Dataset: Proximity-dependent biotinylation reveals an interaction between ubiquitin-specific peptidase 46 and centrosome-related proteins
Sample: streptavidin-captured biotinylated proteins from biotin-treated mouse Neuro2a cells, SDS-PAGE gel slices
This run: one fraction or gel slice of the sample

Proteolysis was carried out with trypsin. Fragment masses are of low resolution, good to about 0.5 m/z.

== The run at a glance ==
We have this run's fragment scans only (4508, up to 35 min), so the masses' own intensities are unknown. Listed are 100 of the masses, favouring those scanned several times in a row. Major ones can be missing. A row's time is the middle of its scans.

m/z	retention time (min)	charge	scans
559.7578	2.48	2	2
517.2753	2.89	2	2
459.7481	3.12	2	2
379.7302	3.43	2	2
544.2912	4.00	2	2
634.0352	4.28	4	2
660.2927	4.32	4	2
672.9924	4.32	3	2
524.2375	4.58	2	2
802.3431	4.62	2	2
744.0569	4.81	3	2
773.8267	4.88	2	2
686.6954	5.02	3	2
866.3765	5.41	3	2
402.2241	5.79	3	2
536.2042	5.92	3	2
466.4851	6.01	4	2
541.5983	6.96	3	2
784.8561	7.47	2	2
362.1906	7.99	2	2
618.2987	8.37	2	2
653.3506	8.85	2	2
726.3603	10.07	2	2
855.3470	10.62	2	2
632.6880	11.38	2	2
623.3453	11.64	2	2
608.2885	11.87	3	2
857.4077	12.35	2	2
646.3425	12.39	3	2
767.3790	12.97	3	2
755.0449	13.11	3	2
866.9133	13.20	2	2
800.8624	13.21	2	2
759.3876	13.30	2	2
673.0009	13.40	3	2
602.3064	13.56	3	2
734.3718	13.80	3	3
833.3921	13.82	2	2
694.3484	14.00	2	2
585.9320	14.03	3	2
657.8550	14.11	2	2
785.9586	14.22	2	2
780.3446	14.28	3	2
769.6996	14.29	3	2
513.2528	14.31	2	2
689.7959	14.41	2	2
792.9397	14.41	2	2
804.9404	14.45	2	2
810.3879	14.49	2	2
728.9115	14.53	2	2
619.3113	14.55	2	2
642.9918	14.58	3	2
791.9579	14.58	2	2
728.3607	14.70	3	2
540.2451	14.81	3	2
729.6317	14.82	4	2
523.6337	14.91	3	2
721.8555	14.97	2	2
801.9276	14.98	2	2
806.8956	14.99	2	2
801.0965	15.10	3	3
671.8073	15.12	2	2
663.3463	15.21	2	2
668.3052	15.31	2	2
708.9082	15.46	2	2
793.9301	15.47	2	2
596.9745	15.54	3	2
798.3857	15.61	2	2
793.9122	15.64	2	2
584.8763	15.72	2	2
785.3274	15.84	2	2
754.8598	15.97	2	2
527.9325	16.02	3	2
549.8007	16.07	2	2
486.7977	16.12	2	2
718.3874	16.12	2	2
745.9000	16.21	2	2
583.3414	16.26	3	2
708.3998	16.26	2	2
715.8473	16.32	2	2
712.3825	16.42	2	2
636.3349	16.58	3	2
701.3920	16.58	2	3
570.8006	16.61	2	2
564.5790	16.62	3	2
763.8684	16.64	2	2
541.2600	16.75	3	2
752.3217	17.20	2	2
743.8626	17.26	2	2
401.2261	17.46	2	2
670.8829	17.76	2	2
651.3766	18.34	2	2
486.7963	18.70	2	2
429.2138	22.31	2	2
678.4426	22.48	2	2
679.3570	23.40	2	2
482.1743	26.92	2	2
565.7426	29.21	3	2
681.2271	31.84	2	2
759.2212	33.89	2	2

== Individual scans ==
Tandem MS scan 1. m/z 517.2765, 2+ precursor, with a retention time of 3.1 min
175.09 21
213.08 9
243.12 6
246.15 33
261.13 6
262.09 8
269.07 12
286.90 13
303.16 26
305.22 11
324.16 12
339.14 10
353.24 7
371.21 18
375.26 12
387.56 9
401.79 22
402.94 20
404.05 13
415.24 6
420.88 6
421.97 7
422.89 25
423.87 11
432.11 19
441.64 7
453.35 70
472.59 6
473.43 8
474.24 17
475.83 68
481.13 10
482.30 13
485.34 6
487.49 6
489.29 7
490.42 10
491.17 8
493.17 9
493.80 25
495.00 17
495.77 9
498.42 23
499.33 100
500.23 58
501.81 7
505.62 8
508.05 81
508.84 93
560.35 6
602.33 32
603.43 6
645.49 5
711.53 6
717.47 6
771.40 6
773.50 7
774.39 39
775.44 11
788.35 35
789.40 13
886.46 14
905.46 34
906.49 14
Interpretation: KMGDKVEAR (0.99)
Source protein: Pyruvate carboxylase, mitochondrial (Pc, Q05920)
Interpreted peaks: 508.05 (prec-H2O 2+); 453.35 (y8 2+); 774.39 (y7); 788.35 (b7); 905.46 (y8); 246.15 (y2); 602.33 (y5); 175.09 (y1); 432.11 (b4); 474.24 (y4); 906.49 (y8 isotope); 789.40 (b7 isotope); 375.26 (y3); 775.44 (y7 isotope); 603.43 (y5 isotope); 771.40 (b7-NH3); 415.24 (b4-NH3); 243.12 (b2-NH3); 717.47 (y6); 560.35 (b5)

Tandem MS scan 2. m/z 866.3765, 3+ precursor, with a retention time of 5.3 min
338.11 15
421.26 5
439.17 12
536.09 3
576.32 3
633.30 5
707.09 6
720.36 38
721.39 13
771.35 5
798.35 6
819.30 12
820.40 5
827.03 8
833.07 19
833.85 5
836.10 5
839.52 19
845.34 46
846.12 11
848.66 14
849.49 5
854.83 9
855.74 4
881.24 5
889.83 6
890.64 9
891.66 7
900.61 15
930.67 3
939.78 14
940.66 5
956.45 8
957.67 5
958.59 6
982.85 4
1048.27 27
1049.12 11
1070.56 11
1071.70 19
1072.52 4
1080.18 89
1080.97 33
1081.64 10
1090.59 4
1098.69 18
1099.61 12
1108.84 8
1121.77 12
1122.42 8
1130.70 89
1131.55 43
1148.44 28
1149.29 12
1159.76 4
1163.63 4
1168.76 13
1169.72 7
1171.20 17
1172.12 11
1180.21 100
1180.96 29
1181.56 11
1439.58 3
Interpretation: THVTPM(ox)DEEENEVNHVSGGQESR (0.98)
Source protein: WD repeat-containing protein 48 (Wdr48, Q8BH57)
Interpreted peaks: 1180.21 (y21 2+); 1130.70 (y20 2+); 1080.18 (y19 2+); 720.36 (y7); 833.07 (y22 3+); 900.61 (y16 2+); 338.11 (b3); 939.78 (b16 2+); 721.39 (y7 isotope); 1168.76 (b21 2+); 439.17 (b4); 819.30 (y8); 1070.56 (y10); 956.45 (y9); 798.35 (b7); 707.09 (y13 2+); 889.83 (b15 2+); 836.10 (y15 2+); 421.26 (b4-H2O); 771.35 (y14 2+); 633.30 (y6); 820.40 (y8 isotope); 982.85 (b17 2+); 576.32 (y5)

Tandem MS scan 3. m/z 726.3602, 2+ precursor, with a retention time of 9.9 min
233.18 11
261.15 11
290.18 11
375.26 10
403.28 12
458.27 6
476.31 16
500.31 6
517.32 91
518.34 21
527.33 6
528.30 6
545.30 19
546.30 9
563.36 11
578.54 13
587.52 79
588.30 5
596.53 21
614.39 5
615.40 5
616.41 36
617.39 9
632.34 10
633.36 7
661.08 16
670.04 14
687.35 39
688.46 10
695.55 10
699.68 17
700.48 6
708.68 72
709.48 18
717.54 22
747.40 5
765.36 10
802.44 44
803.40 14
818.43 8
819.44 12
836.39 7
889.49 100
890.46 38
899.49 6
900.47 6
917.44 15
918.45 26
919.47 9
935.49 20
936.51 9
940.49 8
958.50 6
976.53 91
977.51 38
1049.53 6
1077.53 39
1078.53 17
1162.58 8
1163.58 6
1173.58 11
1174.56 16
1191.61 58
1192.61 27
Interpretation: LFNTSSDAVNLDR (0.99)
Source protein: Ubiquitin carboxyl-terminal hydrolase 46 (Usp46, P62069)
Interpreted peaks: 889.49 (y8); 517.32 (y4); 976.53 (y9); 1191.61 (y11); 802.44 (y7); 687.35 (y6); 1077.53 (y10); 890.46 (y8 isotope); 977.51 (y9 isotope); 616.41 (y5); 1192.61 (y11 isotope); 918.45 (b9-NH3); 717.54 (prec-H2O 2+); 596.53 (y11 2+); 518.34 (y4 isotope); 935.49 (b9); 545.30 (b5-H2O); 1078.53 (y10 isotope); 476.31 (b4); 1174.56 (y11-NH3); 917.44 (b9-H2O); 803.40 (y7 isotope); 670.04 (y12 2+); 403.28 (y3); 819.44 (b8-NH3); 1173.58 (y11-H2O); 233.18 (a2); 261.15 (b2); 563.36 (b5); 290.18 (y2); 632.34 (b6-H2O); 375.26 (b3); 688.46 (y6 isotope); 765.36 (b7); 936.51 (b9 isotope); 919.47 (b9-NH3 isotope); 617.39 (y5 isotope); 1162.58 (b11); 818.43 (b8-H2O); 836.39 (b8); 458.27 (b4-H2O); 958.50 (y9-H2O); 500.31 (y4-NH3); 1049.53 (b10); 1163.58 (b11 isotope); 747.40 (b7-H2O)

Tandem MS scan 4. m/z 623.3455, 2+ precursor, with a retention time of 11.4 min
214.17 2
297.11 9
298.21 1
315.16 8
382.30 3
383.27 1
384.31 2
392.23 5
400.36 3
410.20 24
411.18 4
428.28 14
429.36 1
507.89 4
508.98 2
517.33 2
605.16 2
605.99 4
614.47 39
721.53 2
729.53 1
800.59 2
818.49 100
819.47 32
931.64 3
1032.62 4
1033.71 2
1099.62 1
Interpretation: VNTIPGFDGVVK (0.99)
Source protein: Propionyl-CoA carboxylase alpha chain, mitochondrial (Pcca, Q91ZA3)
Interpreted peaks: 818.49 (y8); 614.47 (prec-H2O 2+); 819.47 (y8 isotope); 410.20 (b4-H2O); 428.28 (b4); 297.11 (b3-H2O); 315.16 (b3); 1032.62 (y10); 507.89 (y10-H2O 2+); 931.64 (y9); 400.36 (a4); 517.33 (y5); 384.31 (y4-H2O); 1033.71 (y10 isotope); 214.17 (b2); 729.53 (b7); 429.36 (b4 isotope); 1099.62 (b11)

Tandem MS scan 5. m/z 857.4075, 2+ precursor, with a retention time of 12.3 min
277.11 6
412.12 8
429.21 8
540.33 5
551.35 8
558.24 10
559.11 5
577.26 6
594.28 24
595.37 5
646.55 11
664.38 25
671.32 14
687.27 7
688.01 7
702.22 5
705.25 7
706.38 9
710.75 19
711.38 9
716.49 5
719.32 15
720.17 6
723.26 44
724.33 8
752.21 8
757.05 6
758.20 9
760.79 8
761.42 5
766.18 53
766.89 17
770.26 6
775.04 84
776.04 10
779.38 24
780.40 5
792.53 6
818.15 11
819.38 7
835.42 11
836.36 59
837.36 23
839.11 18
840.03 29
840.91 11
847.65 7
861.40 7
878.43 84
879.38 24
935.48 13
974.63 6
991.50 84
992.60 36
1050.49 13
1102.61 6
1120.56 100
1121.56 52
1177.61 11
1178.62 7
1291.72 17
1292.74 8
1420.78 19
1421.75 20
Interpretation: LGEHNIDVLEGNEQF (0.99)
Source protein: Trypsin (P00761, Sus scrofa), a common contaminant
Interpreted peaks: 1120.56 (b10); 775.04 (b14 2+); 878.43 (b8); 991.50 (b9); 836.36 (y7); 1121.56 (b10 isotope); 723.26 (y6); 992.60 (b9 isotope); 664.38 (b6); 779.38 (b7); 594.28 (y5); 879.38 (b8 isotope); 837.36 (y7 isotope); 1421.75 (b13 isotope); 1420.78 (b13); 1291.72 (b12); 935.48 (y8); 1050.49 (y9); 646.55 (b12 2+); 1177.61 (b11); 706.38 (y6-NH3); 724.33 (y6 isotope); 551.35 (b5); 1292.74 (b12 isotope); 861.40 (b8-NH3); 705.25 (y6-H2O); 1178.62 (b11 isotope); 577.26 (y5-NH3); 974.63 (b9-NH3); 277.11 (y2-NH3); 1102.61 (b10-H2O); 761.42 (b7-H2O); 595.37 (y5 isotope); 780.40 (b7 isotope)

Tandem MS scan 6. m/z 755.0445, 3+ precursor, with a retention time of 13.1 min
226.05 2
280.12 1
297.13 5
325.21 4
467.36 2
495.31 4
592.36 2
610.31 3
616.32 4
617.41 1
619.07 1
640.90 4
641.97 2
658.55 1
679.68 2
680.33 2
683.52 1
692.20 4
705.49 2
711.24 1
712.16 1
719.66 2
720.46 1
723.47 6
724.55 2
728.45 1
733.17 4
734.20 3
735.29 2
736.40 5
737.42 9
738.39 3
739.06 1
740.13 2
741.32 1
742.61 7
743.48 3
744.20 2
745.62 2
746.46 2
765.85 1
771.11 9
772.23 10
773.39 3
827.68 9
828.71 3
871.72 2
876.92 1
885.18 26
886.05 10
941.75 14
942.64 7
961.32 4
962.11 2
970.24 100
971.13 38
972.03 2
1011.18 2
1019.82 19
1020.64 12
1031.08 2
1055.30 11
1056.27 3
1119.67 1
Interpretation: GPAVGIDLGTTYSC(cam)VGVFQHGK (0.99)
Source protein: Heat shock cognate 71 kDa protein (Hspa8, P63017)
Interpreted peaks: 970.24 (y18 2+); 885.18 (y16 2+); 1019.82 (y19 2+); 941.75 (y17 2+); 1055.30 (y20 2+); 772.23 (y7); 771.11 (y14 2+); 827.68 (y15 2+); 737.42 (b15-H2O 2+); 742.61 (y13 2+); 723.47 (b8); 616.32 (y5); 325.21 (b4); 495.31 (b6); 610.31 (b7); 773.39 (y7 isotope); 724.55 (b8 isotope); 617.41 (y5 isotope)

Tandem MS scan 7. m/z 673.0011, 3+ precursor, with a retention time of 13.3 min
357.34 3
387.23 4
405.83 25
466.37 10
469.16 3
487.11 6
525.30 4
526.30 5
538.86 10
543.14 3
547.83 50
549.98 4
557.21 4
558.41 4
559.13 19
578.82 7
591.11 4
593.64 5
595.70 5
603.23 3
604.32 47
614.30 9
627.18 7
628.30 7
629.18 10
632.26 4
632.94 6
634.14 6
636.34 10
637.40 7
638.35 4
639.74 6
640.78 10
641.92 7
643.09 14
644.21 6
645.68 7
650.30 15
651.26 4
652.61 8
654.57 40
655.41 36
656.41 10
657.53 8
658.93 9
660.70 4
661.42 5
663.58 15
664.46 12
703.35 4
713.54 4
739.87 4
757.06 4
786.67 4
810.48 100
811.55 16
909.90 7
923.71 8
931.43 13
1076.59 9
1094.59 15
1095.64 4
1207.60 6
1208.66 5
Interpretation: EC(cam)SQPVMVYIPPQAELR (0.90)
Source protein: Acetyl-CoA carboxylase 1 (Acaca, Q5SWU9)
Interpreted peaks: 810.48 (y7); 547.83 (b9 2+); 604.32 (b10 2+); 405.83 (y7 2+); 811.55 (y7 isotope); 1094.59 (b9); 931.43 (b8); 466.37 (b8 2+); 538.86 (b9-H2O 2+); 658.93 (y11 2+); 1076.59 (b9-H2O); 923.71 (y8); 1207.60 (b10); 593.64 (y10 2+); 1208.66 (b10 isotope); 1095.64 (b9 isotope); 713.54 (y6)

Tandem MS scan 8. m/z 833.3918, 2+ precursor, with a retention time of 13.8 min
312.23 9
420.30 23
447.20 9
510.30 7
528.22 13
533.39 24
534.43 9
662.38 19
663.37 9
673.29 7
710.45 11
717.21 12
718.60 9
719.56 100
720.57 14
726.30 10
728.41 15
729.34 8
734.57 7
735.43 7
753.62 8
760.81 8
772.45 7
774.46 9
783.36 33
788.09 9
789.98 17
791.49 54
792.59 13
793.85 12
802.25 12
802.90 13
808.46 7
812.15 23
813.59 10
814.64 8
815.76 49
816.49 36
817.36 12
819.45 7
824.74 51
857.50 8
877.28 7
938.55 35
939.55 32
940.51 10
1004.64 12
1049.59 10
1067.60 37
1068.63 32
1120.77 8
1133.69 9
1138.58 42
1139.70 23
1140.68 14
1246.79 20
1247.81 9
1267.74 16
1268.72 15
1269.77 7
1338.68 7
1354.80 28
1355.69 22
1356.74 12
Interpretation: TPLSEAEFEEIMNR (0.99)
Source protein: Cleavage and polyadenylation specificity factor subunit 6 (Cpsf6, Q6NVF9)
Interpreted peaks: 791.49 (y6); 824.74 (prec-H2O 2+); 1138.58 (y9); 1067.60 (y8); 938.55 (y7); 783.36 (y13 2+); 1068.63 (y8 isotope); 1354.80 (y11); 533.39 (y4); 420.30 (y3); 1139.70 (y9 isotope); 1355.69 (y11 isotope); 1246.79 (b11); 662.38 (y5); 1267.74 (y10); 728.41 (b7); 1268.72 (y10 isotope); 792.59 (y6 isotope); 1004.64 (b9); 710.45 (b7-H2O); 1049.59 (y8-H2O); 1133.69 (b10); 1247.81 (b11 isotope); 312.23 (b3); 534.43 (y4 isotope); 663.37 (y5 isotope); 774.46 (y6-NH3); 857.50 (b8-H2O); 729.34 (b7 isotope); 734.57 (y12 2+); 510.30 (b5-H2O)

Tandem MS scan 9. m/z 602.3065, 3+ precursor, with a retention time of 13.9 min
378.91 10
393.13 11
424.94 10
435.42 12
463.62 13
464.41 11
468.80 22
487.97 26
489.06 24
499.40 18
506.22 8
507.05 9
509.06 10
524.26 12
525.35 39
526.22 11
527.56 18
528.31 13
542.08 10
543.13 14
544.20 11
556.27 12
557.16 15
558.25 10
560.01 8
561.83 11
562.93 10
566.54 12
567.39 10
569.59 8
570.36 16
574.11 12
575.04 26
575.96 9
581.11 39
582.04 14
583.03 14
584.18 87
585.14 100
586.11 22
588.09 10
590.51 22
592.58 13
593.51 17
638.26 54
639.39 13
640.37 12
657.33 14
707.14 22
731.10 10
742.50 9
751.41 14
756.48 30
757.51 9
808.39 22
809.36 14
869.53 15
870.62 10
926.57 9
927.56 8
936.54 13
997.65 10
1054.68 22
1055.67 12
Interpretation: TGDAAQIVIGAGINMAM(ox)R (0.95)
Source protein: Bifunctional ligase/repressor BirA (birA, P06709, Escherichia coli), a common contaminant
Interpreted peaks: 584.18 (b13 2+); 638.26 (y5); 525.35 (y10 2+); 756.48 (b8); 575.04 (y11 2+); 707.14 (b15 2+); 1054.68 (b12); 468.80 (y9 2+); 808.39 (y7); 499.40 (b11 2+); 869.53 (b9); 657.33 (b7); 809.36 (y7 isotope); 751.41 (y6); 936.54 (y9); 435.42 (b9 2+); 1055.67 (b12 isotope); 524.26 (y4); 393.13 (y3); 997.65 (b11); 870.62 (b9 isotope); 731.10 (y14 2+); 742.50 (b16 2+); 926.57 (b10); 757.51 (b8 isotope); 506.22 (y4-H2O)

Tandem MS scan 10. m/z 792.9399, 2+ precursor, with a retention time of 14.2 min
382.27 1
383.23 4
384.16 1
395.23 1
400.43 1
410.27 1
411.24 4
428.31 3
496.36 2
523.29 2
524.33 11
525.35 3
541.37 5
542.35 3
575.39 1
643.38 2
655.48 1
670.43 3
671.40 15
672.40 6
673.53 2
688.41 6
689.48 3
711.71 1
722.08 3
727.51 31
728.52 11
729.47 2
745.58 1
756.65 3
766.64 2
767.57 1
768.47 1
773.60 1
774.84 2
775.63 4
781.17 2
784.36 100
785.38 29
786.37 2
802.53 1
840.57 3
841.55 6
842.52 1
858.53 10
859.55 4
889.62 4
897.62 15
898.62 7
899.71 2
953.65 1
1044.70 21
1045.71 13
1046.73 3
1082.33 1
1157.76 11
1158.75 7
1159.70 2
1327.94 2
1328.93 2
Interpretation: QEGIIFIGPPSSAIR (0.99)
Source protein: Methylcrotonoyl-CoA carboxylase subunit alpha, mitochondrial (Mccc1, Q99MR8)
Interpreted peaks: 784.36 (prec-H2O 2+); 727.51 (y7); 1044.70 (y10); 897.62 (y9); 671.40 (b6-NH3); 1045.71 (y10 isotope); 1157.76 (y11); 524.33 (b5-NH3); 728.52 (y7 isotope); 858.53 (b8); 898.62 (y9 isotope); 1158.75 (y11 isotope); 688.41 (b6); 672.40 (b6-NH3 isotope); 841.55 (b8-NH3); 541.37 (b5); 859.55 (b8 isotope); 411.24 (b4-NH3); 525.35 (b5-NH3 isotope); 689.48 (b6 isotope); 840.57 (b8-H2O); 670.43 (b6-H2O); 766.64 (y8-H2O); 523.29 (b5-H2O); 1327.94 (y13); 1328.93 (y13 isotope); 842.52 (b8-NH3 isotope)

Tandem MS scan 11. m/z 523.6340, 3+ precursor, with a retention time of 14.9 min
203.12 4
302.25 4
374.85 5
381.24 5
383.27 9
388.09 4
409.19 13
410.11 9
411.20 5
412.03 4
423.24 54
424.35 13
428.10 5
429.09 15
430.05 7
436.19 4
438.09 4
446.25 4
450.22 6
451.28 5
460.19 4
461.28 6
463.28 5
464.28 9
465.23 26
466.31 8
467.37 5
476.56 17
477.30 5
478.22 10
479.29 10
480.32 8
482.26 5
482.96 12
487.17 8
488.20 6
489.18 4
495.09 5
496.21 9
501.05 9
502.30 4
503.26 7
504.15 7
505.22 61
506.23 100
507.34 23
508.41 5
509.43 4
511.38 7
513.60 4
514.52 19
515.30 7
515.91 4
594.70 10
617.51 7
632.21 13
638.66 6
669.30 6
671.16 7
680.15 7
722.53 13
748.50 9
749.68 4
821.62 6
Interpretation: IPPPVIMVQNVSFK (0.90)
Source protein: ATP-binding cassette sub-family F member 2 (Abcf2, Q99LE6)
Interpreted peaks: 722.53 (y6); 479.29 (b9-H2O 2+); 748.50 (b7); 617.51 (b6); 680.15 (y12 2+); 821.62 (y7); 381.24 (y3); 749.68 (b7 isotope)

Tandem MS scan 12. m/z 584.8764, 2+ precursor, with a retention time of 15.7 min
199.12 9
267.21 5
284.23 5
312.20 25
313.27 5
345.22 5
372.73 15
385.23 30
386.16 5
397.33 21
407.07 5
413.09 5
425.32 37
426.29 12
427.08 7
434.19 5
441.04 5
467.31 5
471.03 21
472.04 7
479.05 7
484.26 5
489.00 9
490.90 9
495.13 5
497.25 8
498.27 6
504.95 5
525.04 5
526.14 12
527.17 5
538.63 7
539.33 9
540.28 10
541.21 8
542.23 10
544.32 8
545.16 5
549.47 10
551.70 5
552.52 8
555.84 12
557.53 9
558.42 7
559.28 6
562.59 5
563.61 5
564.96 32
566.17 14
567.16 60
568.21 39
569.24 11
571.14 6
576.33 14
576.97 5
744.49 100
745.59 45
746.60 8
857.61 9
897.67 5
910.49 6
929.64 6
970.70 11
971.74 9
Interpretation: VVLIPYVLPR (0.99)
Source protein: Acetoacetyl-CoA synthetase (Aacs, Q9D2R0)
Interpreted peaks: 744.49 (y6); 745.59 (y6 isotope); 425.32 (b4); 385.23 (y3); 312.20 (b3); 397.33 (a4); 372.73 (y6 2+); 426.29 (b4 isotope); 970.70 (y8); 857.61 (y7); 199.12 (b2); 971.74 (y8 isotope); 467.31 (y4-NH3); 484.26 (y4); 897.67 (b8); 284.23 (a3); 386.16 (y3 isotope)

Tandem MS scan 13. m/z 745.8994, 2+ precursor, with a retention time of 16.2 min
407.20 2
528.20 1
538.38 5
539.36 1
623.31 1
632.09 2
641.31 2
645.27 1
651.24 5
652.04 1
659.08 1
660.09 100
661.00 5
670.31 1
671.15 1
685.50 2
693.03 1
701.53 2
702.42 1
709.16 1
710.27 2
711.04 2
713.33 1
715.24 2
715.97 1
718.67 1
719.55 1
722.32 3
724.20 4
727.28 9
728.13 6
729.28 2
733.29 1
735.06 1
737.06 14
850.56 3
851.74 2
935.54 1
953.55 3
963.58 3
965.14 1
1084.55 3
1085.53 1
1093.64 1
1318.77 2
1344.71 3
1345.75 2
Interpretation: ATPEEIQALMFLK (0.99)
Source protein: Polyamine deacetylase HDAC10 (Hdac10, Q6P3E7)
Interpreted peaks: 660.09 (y11 2+); 737.06 (prec-H2O 2+); 538.38 (y4); 963.58 (y8); 722.32 (y6); 1084.55 (b10); 1344.71 (b12); 850.56 (y7); 953.55 (b9); 641.31 (b6); 1345.75 (b12 isotope); 407.20 (y3); 1318.77 (y11); 851.74 (y7 isotope); 1085.53 (b10 isotope); 539.36 (y4 isotope)

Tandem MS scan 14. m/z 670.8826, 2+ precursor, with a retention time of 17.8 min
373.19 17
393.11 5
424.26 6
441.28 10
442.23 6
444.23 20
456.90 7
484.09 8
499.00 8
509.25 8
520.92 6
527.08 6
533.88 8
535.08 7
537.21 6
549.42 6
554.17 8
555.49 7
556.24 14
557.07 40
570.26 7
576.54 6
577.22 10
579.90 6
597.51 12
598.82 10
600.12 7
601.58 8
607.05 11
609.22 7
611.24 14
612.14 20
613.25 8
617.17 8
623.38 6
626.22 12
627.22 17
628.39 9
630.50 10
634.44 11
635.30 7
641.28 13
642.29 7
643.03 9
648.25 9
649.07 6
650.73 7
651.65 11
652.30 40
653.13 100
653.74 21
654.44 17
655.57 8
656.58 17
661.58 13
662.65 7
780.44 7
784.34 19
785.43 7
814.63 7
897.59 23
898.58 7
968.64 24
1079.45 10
Interpretation: (pyro)-QYPISLVLAPTR (0.90)
Source protein: ATP-dependent RNA helicase DDX3X (Ddx3x, Q62167) (or a close relative)
Interpreted peaks: 557.07 (y5); 968.64 (b9); 897.59 (b8); 444.23 (y4); 784.34 (b7); 656.58 (y6); 373.19 (y3); 554.17 (b5-H2O); 533.88 (y10 2+); 785.43 (b7 isotope); 898.58 (b8 isotope)

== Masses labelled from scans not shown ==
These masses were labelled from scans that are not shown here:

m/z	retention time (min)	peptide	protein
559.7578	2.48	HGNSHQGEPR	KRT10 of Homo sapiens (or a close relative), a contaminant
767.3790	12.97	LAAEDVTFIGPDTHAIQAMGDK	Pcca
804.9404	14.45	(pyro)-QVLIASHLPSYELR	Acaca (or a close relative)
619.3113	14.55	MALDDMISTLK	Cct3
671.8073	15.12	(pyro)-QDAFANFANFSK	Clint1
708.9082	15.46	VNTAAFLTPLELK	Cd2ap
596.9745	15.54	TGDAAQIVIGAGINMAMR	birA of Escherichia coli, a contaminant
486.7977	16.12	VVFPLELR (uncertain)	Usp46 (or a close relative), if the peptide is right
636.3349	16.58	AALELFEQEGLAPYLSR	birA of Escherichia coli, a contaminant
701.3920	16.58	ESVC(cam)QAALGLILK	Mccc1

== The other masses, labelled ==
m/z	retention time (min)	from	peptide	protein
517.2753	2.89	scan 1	KMGDKVEAR	Pc
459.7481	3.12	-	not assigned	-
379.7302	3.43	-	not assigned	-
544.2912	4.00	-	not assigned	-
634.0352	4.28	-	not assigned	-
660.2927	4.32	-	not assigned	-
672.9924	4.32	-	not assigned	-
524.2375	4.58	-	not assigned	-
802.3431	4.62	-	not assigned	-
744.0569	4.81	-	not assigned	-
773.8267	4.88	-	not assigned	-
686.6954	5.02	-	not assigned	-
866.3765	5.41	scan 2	THVTPM(ox)DEEENEVNHVSGGQESR	Wdr48
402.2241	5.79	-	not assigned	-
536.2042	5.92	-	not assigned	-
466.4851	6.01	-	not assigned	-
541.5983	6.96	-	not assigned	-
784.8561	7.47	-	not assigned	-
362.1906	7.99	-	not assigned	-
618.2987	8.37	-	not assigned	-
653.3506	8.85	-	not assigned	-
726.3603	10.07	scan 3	LFNTSSDAVNLDR	Usp46
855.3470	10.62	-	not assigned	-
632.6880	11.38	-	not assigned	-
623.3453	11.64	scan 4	VNTIPGFDGVVK	Pcca
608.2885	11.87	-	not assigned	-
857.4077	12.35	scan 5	LGEHNIDVLEGNEQF	Trypsin (P00761) of Sus scrofa, a contaminant
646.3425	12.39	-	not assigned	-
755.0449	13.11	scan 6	GPAVGIDLGTTYSC(cam)VGVFQHGK	Hspa8
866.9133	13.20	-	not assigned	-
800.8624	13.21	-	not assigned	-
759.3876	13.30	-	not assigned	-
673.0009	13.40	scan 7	EC(cam)SQPVMVYIPPQAELR	Acaca
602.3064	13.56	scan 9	TGDAAQIVIGAGINMAM(ox)R	birA of Escherichia coli, a contaminant
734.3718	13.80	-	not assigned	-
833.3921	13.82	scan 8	TPLSEAEFEEIMNR	Cpsf6
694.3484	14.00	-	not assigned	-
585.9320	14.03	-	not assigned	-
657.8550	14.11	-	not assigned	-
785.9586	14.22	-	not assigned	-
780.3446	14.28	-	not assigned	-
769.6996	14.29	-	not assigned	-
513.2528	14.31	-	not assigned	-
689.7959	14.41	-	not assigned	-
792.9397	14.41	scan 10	QEGIIFIGPPSSAIR	Mccc1
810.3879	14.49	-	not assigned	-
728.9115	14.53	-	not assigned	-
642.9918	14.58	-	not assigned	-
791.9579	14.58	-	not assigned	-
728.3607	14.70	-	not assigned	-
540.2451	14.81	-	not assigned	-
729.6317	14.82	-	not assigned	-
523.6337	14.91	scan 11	IPPPVIMVQNVSFK	Abcf2
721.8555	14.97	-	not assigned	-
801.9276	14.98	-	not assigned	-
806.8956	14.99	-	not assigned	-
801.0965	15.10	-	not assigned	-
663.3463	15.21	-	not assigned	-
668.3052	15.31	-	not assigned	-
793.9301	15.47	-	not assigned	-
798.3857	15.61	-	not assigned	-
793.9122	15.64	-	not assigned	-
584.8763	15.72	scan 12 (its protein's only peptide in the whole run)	VVLIPYVLPR	Aacs (rests on one peptide)
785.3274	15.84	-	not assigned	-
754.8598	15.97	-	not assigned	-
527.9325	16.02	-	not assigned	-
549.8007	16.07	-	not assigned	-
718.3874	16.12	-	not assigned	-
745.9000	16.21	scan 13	ATPEEIQALMFLK	Hdac10
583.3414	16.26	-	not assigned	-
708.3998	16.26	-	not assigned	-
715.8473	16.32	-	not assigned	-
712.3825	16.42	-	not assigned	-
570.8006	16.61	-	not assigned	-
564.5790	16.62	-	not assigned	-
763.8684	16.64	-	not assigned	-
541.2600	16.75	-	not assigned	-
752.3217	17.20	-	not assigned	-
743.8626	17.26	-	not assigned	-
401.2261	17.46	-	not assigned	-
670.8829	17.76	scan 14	(pyro)-QYPISLVLAPTR	Ddx3x (or a close relative)
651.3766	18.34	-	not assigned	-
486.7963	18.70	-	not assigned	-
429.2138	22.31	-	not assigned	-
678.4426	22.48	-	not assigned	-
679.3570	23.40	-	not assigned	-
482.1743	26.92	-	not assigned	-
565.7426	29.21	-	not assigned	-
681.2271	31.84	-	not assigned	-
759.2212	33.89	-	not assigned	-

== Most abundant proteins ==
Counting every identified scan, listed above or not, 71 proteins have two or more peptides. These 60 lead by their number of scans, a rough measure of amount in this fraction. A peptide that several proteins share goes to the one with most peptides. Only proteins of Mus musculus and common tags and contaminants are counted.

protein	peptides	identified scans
Propionyl-CoA carboxylase alpha chain, mitochondrial (Pcca, Q91ZA3)	58	120
Methylcrotonoyl-CoA carboxylase subunit alpha, mitochondrial (Mccc1, Q99MR8)	46	115
Heat shock cognate 71 kDa protein (Hspa8, P63017)	50	91
Pyruvate carboxylase, mitochondrial (Pc, Q05920)	59	86
Acetyl-CoA carboxylase 1 (Acaca, Q5SWU9)	63	74
WD repeat-containing protein 48 (Wdr48, Q8BH57)	40	71
Ubiquitin carboxyl-terminal hydrolase 46 (Usp46, P62069)	20	38
Heterogeneous nuclear ribonucleoprotein M (Hnrnpm, Q9D0E1)	33	37
Endoplasmic reticulum chaperone BiP (Hspa5, P20029)	28	36
Bifunctional ligase/repressor BirA (birA, P06709, Escherichia coli), a common contaminant	15	31
Stress-70 protein, mitochondrial (Hspa9, P38647)	23	29
Keratin, type II cytoskeletal 1 (KRT1, P04264, Homo sapiens), a common contaminant	23	28
Polyadenylate-binding protein 1 (Pabpc1, P29341)	25	26
Keratin, type I cytoskeletal 10 (KRT10, P13645, Homo sapiens), a common contaminant	20	24
Trypsin (P00761, Sus scrofa), a common contaminant	7	22
Arginine--tRNA ligase, cytoplasmic (Rars1, Q9D0I9)	20	20
ATP-dependent RNA helicase DDX3X (Ddx3x, Q62167)	18	20
Lysine--tRNA ligase (Kars1, Q99MN1)	17	19
Keratin, type II cytoskeletal 2 epidermal (KRT2, P35908, Homo sapiens), a common contaminant	16	18
Dystrophia myotonica WD repeat-containing protein (Dmwd, Q08274)	16	17
Segment polarity protein dishevelled homolog DVL-3 (Dvl3, Q61062)	12	13
Dihydropyrimidinase-like 3 (Dpysl3, E9PWE8)	12	13
BAG family molecular chaperone regulator 3 (Bag3, Q9JLV1)	11	12
TBC1 domain family member 15 (Tbc1d15, Q9CXF4)	11	11
Leucine-rich repeat-containing protein 47 (Lrrc47, Q505F5)	10	11
Probable ATP-dependent RNA helicase DHX35 (Dhx35, A2ACQ1)	10	11
Clathrin interactor 1 (Clint1, Q99KN9)	8	10
Propionyl-CoA carboxylase beta chain, mitochondrial (Pccb, Q99MN9)	9	9
Sorting nexin-1 (Snx1, Q9WV80)	9	9
Septin-9 (Septin9, Q80UG5)	9	9
HAUS augmin-like complex subunit 5 (Haus5, Q9D786)	8	8
Src substrate cortactin (Cttn, Q60598)	8	8
ATP-binding cassette sub-family F member 2 (Abcf2, Q99LE6)	6	8
Mitogen-activated protein kinase kinase kinase 7 (Map3k7, Q62073)	7	7
Polyamine deacetylase HDAC10 (Hdac10, Q6P3E7)	6	7
Segment polarity protein dishevelled homolog DVL-1 (Dvl1, P51141)	6	6
Dolichyl-diphosphooligosaccharide--protein glycosyltransferase subunit 1 (Rpn1, Q91YQ5)	6	6
Methylcrotonoyl-CoA carboxylase beta chain, mitochondrial (Mccc2, Q3ULD5)	5	6
Ran GTPase-activating protein 1 (Rangap1, P46061)	5	5
Eukaryotic translation initiation factor 4B (Eif4b, Q8BGD9)	4	5
Protein disulfide-isomerase A4 (Pdia4, P08003)	4	4
TGF-beta-activated kinase 1 and MAP3K7-binding protein 2 (Tab2, Q99K90)	4	4
SLAIN motif-containing protein 2 (Slain2, Q8CI08)	4	4
Sorting nexin-2 (Snx2, Q9CWK8)	4	4
FERM domain-containing protein 4A (Frmd4a, Q8BIE6)	4	4
Putative gag-pol protein (gag-pol, Q1W5W7)	4	4
CD2-associated protein (Cd2ap, Q9JLQ0)	3	4
Cleavage and polyadenylation specificity factor subunit 6 (Cpsf6, Q6NVF9)	3	4
Keratin, type I cytoskeletal 9 (KRT9, P35527, Homo sapiens), a common contaminant	3	4
Amino acid transporter heavy chain SLC3A2 (Slc3a2, P10852)	3	3
RNA-binding protein FXR1 (Fxr1, Q61584)	3	3
T-complex protein 1 subunit gamma (Cct3, P80318)	3	3
Zyxin (Zyx, Q62523)	3	3
Dihydropyrimidinase-related protein 2 (Dpysl2, O08553)	3	3
Trifunctional enzyme subunit alpha, mitochondrial (Hadha, Q8BMS1)	3	3
RAF proto-oncogene serine/threonine-protein kinase (Raf1, Q99N57)	3	3
GMP synthase [glutamine-hydrolyzing] (Gmps, Q3THK7)	3	3
Kinesin light chain 2 (Klc2, O88448)	2	2
Small ubiquitin-related modifier 1 (Sumo1, P63166)	2	2
General transcription factor IIF subunit 1 (Gtf2f1, Q3THK3)	2	2